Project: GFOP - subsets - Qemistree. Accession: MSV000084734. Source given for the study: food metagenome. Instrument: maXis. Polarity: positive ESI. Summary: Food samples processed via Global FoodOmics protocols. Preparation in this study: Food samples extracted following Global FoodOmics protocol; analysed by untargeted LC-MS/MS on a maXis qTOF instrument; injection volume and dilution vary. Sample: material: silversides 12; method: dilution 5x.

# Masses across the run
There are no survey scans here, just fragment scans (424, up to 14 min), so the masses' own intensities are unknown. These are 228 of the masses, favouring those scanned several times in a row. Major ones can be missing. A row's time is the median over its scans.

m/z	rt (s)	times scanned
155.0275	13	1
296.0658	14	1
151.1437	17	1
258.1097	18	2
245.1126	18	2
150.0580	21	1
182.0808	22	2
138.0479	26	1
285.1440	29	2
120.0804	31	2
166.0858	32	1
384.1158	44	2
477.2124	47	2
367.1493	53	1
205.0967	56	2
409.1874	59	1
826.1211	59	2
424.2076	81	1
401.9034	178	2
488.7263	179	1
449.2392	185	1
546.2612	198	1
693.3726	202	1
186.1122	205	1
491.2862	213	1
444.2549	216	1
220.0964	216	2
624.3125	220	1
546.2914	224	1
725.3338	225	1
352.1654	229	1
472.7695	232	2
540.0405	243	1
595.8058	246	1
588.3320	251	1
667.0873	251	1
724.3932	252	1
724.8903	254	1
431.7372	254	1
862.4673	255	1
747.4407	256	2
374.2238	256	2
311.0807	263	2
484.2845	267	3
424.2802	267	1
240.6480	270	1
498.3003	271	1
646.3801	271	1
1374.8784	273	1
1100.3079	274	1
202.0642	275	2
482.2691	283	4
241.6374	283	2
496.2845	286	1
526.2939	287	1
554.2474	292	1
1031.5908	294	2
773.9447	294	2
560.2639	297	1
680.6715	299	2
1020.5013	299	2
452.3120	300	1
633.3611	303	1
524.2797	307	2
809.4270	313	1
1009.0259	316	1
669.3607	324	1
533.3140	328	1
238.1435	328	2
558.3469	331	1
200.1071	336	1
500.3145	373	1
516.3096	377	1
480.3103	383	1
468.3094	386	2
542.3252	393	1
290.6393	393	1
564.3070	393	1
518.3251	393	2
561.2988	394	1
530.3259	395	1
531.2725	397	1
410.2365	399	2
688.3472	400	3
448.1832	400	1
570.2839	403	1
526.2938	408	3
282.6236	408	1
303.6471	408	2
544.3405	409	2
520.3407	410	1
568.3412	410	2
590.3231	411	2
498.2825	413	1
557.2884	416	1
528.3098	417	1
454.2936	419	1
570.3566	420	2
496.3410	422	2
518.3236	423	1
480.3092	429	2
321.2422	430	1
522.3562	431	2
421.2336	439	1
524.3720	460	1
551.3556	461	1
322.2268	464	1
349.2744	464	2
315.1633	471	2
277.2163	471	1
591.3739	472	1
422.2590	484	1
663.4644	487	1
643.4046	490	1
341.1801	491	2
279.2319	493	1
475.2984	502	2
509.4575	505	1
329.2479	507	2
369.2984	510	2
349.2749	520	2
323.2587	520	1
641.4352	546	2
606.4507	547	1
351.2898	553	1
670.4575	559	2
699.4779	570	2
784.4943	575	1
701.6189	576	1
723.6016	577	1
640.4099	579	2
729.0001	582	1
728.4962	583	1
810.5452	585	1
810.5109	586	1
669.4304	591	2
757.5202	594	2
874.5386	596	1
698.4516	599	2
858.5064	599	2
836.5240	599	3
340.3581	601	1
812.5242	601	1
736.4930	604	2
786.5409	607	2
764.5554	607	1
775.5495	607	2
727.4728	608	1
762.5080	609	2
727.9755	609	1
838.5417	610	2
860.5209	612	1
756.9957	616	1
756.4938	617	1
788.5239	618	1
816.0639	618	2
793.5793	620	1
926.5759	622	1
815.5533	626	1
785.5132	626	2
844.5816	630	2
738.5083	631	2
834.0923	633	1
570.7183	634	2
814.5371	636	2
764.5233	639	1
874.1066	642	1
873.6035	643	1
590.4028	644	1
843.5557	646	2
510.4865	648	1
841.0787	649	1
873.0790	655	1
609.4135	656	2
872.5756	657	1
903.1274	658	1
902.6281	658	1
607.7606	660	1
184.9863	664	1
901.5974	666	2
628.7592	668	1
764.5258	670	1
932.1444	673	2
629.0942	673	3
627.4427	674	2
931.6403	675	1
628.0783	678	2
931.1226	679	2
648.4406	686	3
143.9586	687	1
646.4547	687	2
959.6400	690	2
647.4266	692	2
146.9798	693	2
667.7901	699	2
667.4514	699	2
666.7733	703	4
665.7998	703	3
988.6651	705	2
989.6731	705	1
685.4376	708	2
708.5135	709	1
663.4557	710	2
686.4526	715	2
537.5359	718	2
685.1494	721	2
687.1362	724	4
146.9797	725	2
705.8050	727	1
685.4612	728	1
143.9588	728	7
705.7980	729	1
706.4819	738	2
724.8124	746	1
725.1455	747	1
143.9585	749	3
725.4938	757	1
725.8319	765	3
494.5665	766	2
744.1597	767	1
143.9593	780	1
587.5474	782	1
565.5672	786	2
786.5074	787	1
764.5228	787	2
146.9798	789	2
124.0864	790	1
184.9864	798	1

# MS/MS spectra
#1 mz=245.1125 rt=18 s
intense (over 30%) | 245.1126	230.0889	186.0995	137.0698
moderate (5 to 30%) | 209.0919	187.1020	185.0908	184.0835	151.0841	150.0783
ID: [M+H]+ of C10H16N2O5, probably Palythine, COC1=C(NCC(=O)O)CC(O)(CO)CC1=N. Likely class: Carboxylic acids and derivatives.
Fragment ions: 245.1126: precursor; 230.0889: C9H14N2O5+•; 209.0919: C10H13N2O3+ (2 H2O lost); 185.0908: C8H13N2O3+ (*NC1=C(OC)C(=N)CC(O)(CO)C1); 184.0835: C8H12N2O3+•; 150.0783: C8H10N2O+•; 137.0698: C7H9N2O+
Chance of each structure for C10H16N2O5 [M+H]+: Palythine, COC1=C(NCC(=O)O)CC(O)(CO)CC1=N, p=81%; not listed, p=19%

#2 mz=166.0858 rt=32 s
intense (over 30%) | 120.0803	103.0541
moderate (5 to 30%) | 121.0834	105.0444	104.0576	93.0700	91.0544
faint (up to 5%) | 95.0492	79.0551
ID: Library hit: Phenylalanine; C9H11NO2; [M+H]+; NC(Cc1ccccc1)C(=O)O. A positional isomer or stereoisomer could give the same spectrum.
Fragment ions: 120.0803: C8H10N+ phenylalanine immonium; 103.0541: C8H7+ (CH5NO2 lost); 95.0492: C6H7O+ (C3H5NO lost); 93.0700: C7H9+ (*Cc1ccccc1); 91.0544: C7H7+ benzyl/tropylium; 79.0551: C6H7+ (*c1ccccc1)

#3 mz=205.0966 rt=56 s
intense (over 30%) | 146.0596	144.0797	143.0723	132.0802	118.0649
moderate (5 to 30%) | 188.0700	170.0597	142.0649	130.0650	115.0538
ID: [M+H]+ of Tryptophan (C11H12N2O2); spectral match. NC(Cc1c[nH]c2ccccc12)C(=O)O.
Fragment ions: 188.0700: C11H10NO2+ (NH3 lost); 170.0597: C11H8NO+ (H2O + NH3 lost); 146.0596: C9H8NO+ (C2H5NO lost); 144.0797: C10H10N+ (CH3NO2 lost); 143.0723: C10H9N+•; 142.0649: C10H8N+ (CH5NO2 lost); 132.0802: C9H10N+ (*Cc1c[nH]c2ccccc12); 130.0650: C9H8N+ indolylmethyl (quinolinium); 118.0649: C8H8N+ (*c1c[nH]c2ccccc12); 115.0538: C9H7+ (C2H6N2O2 lost)

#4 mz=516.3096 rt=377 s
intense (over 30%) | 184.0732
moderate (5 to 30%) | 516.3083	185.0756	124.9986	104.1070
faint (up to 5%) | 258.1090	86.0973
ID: Fragments are those of a lysophosphatidylcholine. Mass fits LPC 18:4, C26H46NO7P, as [M+H]+.
Fragment ions: 516.3083: precursor; 184.0732: C5H15NO4P+; 124.9986: C2H6O4P+; 104.1070: C5H14NO+

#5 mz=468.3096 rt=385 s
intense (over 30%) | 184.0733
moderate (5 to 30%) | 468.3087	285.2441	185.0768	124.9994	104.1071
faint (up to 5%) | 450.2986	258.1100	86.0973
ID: LPC 14:0, C22H46NO7P, [M+H]+; lysophosphatidylcholine by its class-specific fragments. The spectrum gives chain length, not branching or attachment site.
Fragment ions: 468.3087: precursor; 184.0733: C5H15NO4P+; 124.9994: C2H6O4P+; 104.1071: C5H14NO+; 86.0973: C5H12N+

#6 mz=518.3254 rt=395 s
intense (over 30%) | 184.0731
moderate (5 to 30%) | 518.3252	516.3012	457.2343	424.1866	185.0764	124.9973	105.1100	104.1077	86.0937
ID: Lipid: LPC 18:3 (C26H48NO7P, [M+H]+). The chain is known only by its carbons and double bonds.
Fragment ions: 518.3252: precursor; 184.0731: C5H15NO4P+; 104.1077: C5H14NO+

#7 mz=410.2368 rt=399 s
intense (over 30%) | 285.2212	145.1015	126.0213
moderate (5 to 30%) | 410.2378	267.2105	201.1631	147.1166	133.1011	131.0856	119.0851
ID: [M+H]+ of FA 20:5 amide of taurine, C22H35NO4S; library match, given at the level the spectrum supports.
Fragment ions: 410.2378: precursor; 285.2212: C20H29O+; 267.2105: C20H27+; 201.1631: C15H21+; 147.1166: C11H15+; 145.1015: C11H13+; 133.1011: C10H13+; 131.0856: C10H11+; 126.0213: C2H8NO3S+; 119.0851: C9H11+

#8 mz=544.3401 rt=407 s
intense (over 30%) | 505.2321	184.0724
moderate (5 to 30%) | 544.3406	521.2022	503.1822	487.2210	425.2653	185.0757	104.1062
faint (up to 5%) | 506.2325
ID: Lipid: LPC 20:4 (C28H50NO7P, [M+H]+).
Fragment ions: 544.3406: precursor; 184.0724: C5H15NO4P+; 104.1062: C5H14NO+

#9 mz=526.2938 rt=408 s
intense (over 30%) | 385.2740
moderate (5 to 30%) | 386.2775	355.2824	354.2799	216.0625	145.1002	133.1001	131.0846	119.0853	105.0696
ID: Lipid: LPE 22:6 (C27H44NO7P, [M+H]+).
Fragment ions: 385.2740: C25H37O3+; 354.2799: C24H36NO+; 216.0625: C5H15NO6P+; 145.1002: C11H13+; 133.1001: C10H13+; 131.0846: C10H11+; 119.0853: C9H11+; 105.0696: C8H9+

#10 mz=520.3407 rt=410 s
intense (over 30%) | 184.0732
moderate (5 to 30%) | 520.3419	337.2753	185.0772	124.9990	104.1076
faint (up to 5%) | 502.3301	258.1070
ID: Fragments are those of a lysophosphatidylcholine. Mass fits LPC 18:2, C26H50NO7P, as [M+H]+. The chain is known only by its carbons and double bonds.
Fragment ions: 520.3419: precursor; 502.3301: C26H49NO6P+ (H2O lost); 184.0732: C5H15NO4P+; 124.9990: C2H6O4P+; 104.1076: C5H14NO+

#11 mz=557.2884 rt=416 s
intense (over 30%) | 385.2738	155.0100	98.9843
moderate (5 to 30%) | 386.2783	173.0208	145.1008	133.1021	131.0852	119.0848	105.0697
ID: Tentatively the lipid LPG 22:6 (C28H45O9P, [M+H]+).
Fragment ions: 385.2738: C25H37O3+; 173.0208: C3H10O6P+; 155.0100: C3H8O5P+; 145.1008: C11H13+; 133.1021: C10H13+; 131.0852: C10H11+; 119.0848: C9H11+; 105.0697: C8H9+; 98.9843: H4O4P+

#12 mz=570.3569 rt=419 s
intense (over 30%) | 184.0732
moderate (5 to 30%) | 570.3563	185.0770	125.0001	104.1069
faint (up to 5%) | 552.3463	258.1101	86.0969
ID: [M+H]+ of LPC 22:5, C30H52NO7P (rule-based lipid annotation).
Fragment ions: 570.3563: precursor; 552.3463: C30H51NO6P+ (H2O lost); 184.0732: C5H15NO4P+; 125.0001: C2H6O4P+; 104.1069: C5H14NO+

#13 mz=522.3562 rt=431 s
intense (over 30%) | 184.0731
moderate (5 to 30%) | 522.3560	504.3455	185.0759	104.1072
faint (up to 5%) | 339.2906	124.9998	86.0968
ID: Level 3: LPC 18:1 | C26H52NO7P | [M+H]+.
Fragment ions: 522.3560: precursor; 504.3455: C26H51NO6P+ (H2O lost); 339.2906: C21H39O3+; 184.0731: C5H15NO4P+; 124.9998: C2H6O4P+; 104.1072: C5H14NO+

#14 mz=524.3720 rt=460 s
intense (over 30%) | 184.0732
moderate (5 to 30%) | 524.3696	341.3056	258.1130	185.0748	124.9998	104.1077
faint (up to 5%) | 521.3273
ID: LPC 18:0, C26H54NO7P, [M+H]+; lysophosphatidylcholine by its class-specific fragments. Branching and the place of the chain on the backbone are not determined.
Fragment ions: 524.3696: precursor; 341.3056: C21H41O3+; 184.0732: C5H15NO4P+; 124.9998: C2H6O4P+; 104.1077: C5H14NO+

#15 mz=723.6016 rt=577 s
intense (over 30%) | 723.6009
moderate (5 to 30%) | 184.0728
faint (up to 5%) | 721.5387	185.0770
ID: Tentatively the lipid PC O-31:0 (C39H80NO7P, [M+NH4]+).
Fragment ions: 723.6009: precursor; 184.0728: C5H15NO4P+

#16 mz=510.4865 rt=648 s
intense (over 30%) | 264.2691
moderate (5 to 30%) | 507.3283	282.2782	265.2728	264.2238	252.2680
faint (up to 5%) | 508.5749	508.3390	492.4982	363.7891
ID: Lipid: Cer 18:1;O2/14:0 (C32H63NO3, [M+H]+). Double-bond positions are not determined.
Fragment ions: 282.2782: C18H36NO+; 264.2691: C18H34N+; 252.2680: C17H34N+

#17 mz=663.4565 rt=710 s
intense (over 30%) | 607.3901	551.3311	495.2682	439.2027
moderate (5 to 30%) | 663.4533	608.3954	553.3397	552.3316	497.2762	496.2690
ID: Tris(2,4-di-tert-butylphenyl)phosphate, C42H63O4P, [M+H]+, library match (level 2). SMILES CC(C)(C)c1ccc(OP(=O)(Oc2ccc(C(C)(C)C)cc2C(C)(C)C)Oc2ccc(C(C)(C)C)cc2C(C)(C)C)c(C(C)(C)C)c1 Stereochemistry is not determined.
Fragment ions: 663.4533: precursor; 607.3901: C38H56O4P+ (C4H8 lost); 553.3397: C34H50O4P+; 551.3311: C34H48O4P+; 495.2682: C30H40O4P+; 439.2027: C26H32O4P+

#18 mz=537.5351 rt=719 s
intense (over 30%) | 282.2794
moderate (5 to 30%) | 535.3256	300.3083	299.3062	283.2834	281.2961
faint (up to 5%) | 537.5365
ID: Tentatively N-[2-(hexadecanoylamino)ethyl]hexadecanamide, CCCCCCCCCCCCCCCC(=O)NCCNC(=O)CCCCCCCCCCCCCCC or a related isomer (C34H68N2O2, [M+H]+). Likely class: Fatty Acyls.
Fragment ions: 537.5365: precursor; 299.3062: C18H39N2O+; 282.2794: C18H36NO+; 281.2961: C18H37N2+

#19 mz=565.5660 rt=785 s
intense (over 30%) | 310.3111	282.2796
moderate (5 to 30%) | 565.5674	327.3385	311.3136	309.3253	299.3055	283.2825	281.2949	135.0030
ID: Tentatively N-[2-(hexadecanoylamino)ethyl]octadecanamide, CCCCCCCCCCCCCCCCCC(=O)NCCNC(=O)CCCCCCCCCCCCCCC or a related isomer (C36H72N2O2, [M+H]+). Likely class: Fatty Acyls.
Fragment ions: 565.5674: precursor; 327.3385: C20H43N2O+; 310.3111: C20H40NO+; 309.3253: C20H41N2+; 299.3055: C18H39N2O+; 282.2796: C18H36NO+; 281.2949: C18H37N2+

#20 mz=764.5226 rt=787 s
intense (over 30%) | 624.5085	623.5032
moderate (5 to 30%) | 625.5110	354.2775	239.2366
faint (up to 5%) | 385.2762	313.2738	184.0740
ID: Level 3: PE 38:6 | C43H74NO8P | [M+H]+.
Fragment ions: 623.5032: C41H67O4+; 313.2738: C19H37O3+; 239.2366: C16H31O+

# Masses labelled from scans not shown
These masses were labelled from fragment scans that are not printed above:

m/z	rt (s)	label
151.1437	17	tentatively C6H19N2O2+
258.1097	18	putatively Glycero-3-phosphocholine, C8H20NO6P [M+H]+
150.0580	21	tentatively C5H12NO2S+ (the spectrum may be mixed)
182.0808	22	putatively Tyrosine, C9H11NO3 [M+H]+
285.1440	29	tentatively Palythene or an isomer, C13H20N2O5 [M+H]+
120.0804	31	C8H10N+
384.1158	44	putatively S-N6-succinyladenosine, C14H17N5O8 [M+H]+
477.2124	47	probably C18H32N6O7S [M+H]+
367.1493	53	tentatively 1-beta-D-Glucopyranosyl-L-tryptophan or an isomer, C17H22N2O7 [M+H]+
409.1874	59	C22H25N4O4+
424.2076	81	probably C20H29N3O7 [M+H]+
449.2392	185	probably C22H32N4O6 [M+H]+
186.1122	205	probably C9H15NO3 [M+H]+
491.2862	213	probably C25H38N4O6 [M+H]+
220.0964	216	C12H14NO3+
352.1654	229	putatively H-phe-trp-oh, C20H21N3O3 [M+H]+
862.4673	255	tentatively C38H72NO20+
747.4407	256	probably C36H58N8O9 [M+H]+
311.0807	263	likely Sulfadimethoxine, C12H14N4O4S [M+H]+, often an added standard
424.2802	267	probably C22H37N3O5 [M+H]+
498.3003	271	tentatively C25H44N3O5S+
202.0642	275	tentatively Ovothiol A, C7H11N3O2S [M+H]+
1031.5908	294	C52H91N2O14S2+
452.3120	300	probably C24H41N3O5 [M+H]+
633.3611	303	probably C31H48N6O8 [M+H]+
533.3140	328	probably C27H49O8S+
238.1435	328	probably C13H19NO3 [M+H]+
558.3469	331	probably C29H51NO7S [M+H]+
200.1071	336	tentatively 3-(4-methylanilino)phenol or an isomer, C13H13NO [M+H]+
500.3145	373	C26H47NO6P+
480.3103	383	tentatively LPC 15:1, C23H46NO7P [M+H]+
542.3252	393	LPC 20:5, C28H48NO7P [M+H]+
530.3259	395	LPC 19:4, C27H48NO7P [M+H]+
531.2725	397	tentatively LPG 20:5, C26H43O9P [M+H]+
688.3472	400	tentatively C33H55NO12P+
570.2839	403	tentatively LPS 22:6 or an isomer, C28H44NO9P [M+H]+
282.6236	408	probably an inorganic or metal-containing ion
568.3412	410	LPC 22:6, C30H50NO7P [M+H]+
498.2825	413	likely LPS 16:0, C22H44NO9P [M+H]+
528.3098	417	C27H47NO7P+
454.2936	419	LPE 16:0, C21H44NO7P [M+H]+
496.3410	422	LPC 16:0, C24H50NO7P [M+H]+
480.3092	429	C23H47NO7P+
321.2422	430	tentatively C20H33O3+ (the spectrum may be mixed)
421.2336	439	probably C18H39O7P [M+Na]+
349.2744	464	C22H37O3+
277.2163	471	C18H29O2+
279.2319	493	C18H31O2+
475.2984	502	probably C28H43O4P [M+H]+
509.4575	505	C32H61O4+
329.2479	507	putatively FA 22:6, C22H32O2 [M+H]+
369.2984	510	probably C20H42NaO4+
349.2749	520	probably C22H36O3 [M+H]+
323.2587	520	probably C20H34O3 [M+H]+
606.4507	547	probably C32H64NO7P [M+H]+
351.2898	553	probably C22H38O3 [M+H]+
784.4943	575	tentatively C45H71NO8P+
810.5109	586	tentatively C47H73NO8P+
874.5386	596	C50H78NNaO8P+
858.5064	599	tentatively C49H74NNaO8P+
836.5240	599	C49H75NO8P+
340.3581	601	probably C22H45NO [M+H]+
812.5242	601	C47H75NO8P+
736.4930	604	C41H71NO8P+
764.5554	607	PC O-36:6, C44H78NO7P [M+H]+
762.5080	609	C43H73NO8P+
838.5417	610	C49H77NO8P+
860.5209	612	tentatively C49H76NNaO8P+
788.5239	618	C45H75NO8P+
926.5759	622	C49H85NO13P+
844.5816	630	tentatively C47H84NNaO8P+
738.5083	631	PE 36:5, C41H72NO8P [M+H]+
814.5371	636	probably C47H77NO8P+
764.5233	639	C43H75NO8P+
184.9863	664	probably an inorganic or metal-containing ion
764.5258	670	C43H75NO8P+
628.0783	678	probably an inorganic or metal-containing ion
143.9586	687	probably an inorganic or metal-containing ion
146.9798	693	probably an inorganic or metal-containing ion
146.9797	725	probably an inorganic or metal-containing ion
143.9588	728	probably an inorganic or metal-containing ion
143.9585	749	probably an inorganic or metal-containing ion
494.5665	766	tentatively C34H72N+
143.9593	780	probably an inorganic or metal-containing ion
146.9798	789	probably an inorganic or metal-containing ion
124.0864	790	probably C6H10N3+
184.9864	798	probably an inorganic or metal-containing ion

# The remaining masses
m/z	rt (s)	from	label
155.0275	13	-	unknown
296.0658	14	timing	probably [M+K]+ of the molecule that gives 258.1097 (putatively Glycero-3-phosphocholine)
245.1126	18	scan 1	likely Palythine, C10H16N2O5 [M+H]+
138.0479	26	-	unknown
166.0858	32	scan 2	putatively Phenylalanine, C9H11NO2 [M+H]+
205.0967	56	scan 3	putatively Tryptophan, C11H12N2O2 [M+H]+
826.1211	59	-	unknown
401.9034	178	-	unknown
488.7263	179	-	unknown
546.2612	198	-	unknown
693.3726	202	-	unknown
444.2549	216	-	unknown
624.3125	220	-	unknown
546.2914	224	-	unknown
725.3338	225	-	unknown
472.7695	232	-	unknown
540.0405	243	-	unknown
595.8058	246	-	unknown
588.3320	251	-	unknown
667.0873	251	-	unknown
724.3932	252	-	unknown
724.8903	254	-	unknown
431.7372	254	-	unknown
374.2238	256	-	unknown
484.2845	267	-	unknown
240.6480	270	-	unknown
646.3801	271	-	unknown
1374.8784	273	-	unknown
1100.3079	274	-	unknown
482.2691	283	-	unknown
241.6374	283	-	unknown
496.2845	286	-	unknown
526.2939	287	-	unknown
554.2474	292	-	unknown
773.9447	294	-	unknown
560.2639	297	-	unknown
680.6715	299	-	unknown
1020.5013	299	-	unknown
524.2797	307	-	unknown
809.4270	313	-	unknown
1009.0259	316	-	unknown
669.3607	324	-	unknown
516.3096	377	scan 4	LPC 18:4, C26H46NO7P [M+H]+
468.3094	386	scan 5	LPC 14:0, C22H46NO7P [M+H]+
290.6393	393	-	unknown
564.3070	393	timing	probably [M+Na]+ of the molecule that gives 542.3252 (LPC 20:5)
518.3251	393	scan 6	LPC 18:3, C26H48NO7P [M+H]+
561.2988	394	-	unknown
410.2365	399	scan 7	putatively FA 20:5 amide of taurine, C22H35NO4S [M+H]+
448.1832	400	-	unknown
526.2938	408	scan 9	LPE 22:6, C27H44NO7P [M+H]+
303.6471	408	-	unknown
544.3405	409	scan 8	LPC 20:4, C28H50NO7P [M+H]+
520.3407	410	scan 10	LPC 18:2, C26H50NO7P [M+H]+
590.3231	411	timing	probably [M+Na]+ of the molecule that gives 568.3412 (LPC 22:6)
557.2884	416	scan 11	tentatively LPG 22:6, C28H45O9P [M+H]+
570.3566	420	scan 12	LPC 22:5, C30H52NO7P [M+H]+
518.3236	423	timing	probably [M+Na]+ of the molecule that gives 496.3410 (LPC 16:0)
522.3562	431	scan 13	LPC 18:1, C26H52NO7P [M+H]+
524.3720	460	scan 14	LPC 18:0, C26H54NO7P [M+H]+
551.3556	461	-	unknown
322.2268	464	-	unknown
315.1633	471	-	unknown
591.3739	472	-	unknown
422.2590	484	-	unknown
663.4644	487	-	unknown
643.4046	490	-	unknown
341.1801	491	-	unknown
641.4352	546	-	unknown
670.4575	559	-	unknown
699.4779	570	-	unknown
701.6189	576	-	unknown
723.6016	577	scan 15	tentatively PC O-31:0, C39H80NO7P [M+NH4]+
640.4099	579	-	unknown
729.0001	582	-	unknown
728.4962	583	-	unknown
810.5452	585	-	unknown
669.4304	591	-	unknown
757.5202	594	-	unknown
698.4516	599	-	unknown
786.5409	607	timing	probably [M+Na]+ of the molecule that gives 764.5554 (PC O-36:6)
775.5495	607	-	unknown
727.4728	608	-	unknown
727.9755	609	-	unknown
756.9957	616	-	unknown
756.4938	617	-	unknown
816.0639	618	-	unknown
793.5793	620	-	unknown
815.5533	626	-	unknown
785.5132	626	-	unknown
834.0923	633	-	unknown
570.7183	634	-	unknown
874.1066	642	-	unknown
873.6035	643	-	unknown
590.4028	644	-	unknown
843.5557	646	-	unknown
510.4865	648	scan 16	Cer 18:1;O2/14:0, C32H63NO3 [M+H]+
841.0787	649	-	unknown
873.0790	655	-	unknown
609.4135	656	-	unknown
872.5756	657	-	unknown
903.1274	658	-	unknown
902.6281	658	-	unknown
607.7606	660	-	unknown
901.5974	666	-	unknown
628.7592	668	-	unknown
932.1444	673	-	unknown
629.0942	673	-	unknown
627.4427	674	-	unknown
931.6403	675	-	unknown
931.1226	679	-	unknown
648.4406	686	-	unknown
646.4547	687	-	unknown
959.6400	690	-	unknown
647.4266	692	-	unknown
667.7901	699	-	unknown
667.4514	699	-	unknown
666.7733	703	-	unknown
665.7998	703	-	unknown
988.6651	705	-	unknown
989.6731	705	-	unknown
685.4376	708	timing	probably [M+Na]+ of the molecule that gives 663.4557 (putatively Tris(2,4-di-tert-butylphenyl)phosphate), usually a lab contaminant
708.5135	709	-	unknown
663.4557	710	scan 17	putatively Tris(2,4-di-tert-butylphenyl)phosphate, C42H63O4P [M+H]+, usually a lab contaminant
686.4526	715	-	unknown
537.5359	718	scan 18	tentatively N-[2-(hexadecanoylamino)ethyl]hexadecanamide or an isomer, C34H68N2O2 [M+H]+, usually a lab contaminant
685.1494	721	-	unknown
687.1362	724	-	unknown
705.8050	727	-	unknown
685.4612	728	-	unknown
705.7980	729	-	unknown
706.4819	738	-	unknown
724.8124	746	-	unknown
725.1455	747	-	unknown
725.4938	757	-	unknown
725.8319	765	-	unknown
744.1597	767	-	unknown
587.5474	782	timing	probably [M+Na]+ of the molecule that gives 565.5672 (tentatively N-[2-(hexadecanoylamino)ethyl]octadecanamide or an isomer), usually a lab contaminant
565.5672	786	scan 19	tentatively N-[2-(hexadecanoylamino)ethyl]octadecanamide or an isomer, C36H72N2O2 [M+H]+, usually a lab contaminant
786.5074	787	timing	probably [M+Na]+ of the molecule that gives 764.5228 (PE 38:6)
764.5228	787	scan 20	PE 38:6, C43H74NO8P [M+H]+

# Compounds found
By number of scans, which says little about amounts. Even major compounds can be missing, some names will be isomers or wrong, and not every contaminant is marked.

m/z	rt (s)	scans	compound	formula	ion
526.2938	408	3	LPE 22:6	C27H44NO7P	[M+H]+
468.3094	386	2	LPC 14:0	C22H46NO7P	[M+H]+
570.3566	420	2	LPC 22:5	C30H52NO7P	[M+H]+
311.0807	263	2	likely Sulfadimethoxine, often an added standard	C12H14N4O4S	[M+H]+
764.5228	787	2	PE 38:6	C43H74NO8P	[M+H]+
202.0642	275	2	tentatively Ovothiol A	C7H11N3O2S	[M+H]+
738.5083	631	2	PE 36:5	C41H72NO8P	[M+H]+
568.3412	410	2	LPC 22:6	C30H50NO7P	[M+H]+
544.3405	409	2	LPC 20:4	C28H50NO7P	[M+H]+
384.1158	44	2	putatively S-N6-succinyladenosine	C14H17N5O8	[M+H]+
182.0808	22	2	putatively Tyrosine	C9H11NO3	[M+H]+
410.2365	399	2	putatively FA 20:5 amide of taurine	C22H35NO4S	[M+H]+
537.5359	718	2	tentatively N-[2-(hexadecanoylamino)ethyl]hexadecanamide or an isomer, usually a lab contaminant	C34H68N2O2	[M+H]+
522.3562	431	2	LPC 18:1	C26H52NO7P	[M+H]+
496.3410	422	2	LPC 16:0	C24H50NO7P	[M+H]+
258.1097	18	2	putatively Glycero-3-phosphocholine	C8H20NO6P	[M+H]+
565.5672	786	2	tentatively N-[2-(hexadecanoylamino)ethyl]octadecanamide or an isomer, usually a lab contaminant	C36H72N2O2	[M+H]+
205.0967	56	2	putatively Tryptophan	C11H12N2O2	[M+H]+
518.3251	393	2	LPC 18:3	C26H48NO7P	[M+H]+
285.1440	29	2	tentatively Palythene or an isomer	C13H20N2O5	[M+H]+
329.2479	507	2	putatively FA 22:6	C22H32O2	[M+H]+
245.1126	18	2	likely Palythine	C10H16N2O5	[M+H]+
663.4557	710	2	putatively Tris(2,4-di-tert-butylphenyl)phosphate, usually a lab contaminant	C42H63O4P	[M+H]+
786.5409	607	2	PC O-36:6	C44H78NO7P	probably [M+Na]+
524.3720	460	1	LPC 18:0	C26H54NO7P	[M+H]+
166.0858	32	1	putatively Phenylalanine	C9H11NO2	[M+H]+
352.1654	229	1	putatively H-phe-trp-oh	C20H21N3O3	[M+H]+
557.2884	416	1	tentatively LPG 22:6	C28H45O9P	[M+H]+
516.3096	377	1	LPC 18:4	C26H46NO7P	[M+H]+
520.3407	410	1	LPC 18:2	C26H50NO7P	[M+H]+
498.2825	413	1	likely LPS 16:0	C22H44NO9P	[M+H]+
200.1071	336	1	tentatively 3-(4-methylanilino)phenol or an isomer	C13H13NO	[M+H]+
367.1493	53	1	tentatively 1-beta-D-Glucopyranosyl-L-tryptophan or an isomer	C17H22N2O7	[M+H]+
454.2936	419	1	LPE 16:0	C21H44NO7P	[M+H]+
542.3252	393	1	LPC 20:5	C28H48NO7P	[M+H]+
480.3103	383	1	tentatively LPC 15:1	C23H46NO7P	[M+H]+
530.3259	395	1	LPC 19:4	C27H48NO7P	[M+H]+
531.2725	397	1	tentatively LPG 20:5	C26H43O9P	[M+H]+
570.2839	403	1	tentatively LPS 22:6 or an isomer	C28H44NO9P	[M+H]+
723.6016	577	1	tentatively PC O-31:0	C39H80NO7P	[M+NH4]+
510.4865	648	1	Cer 18:1;O2/14:0	C32H63NO3	[M+H]+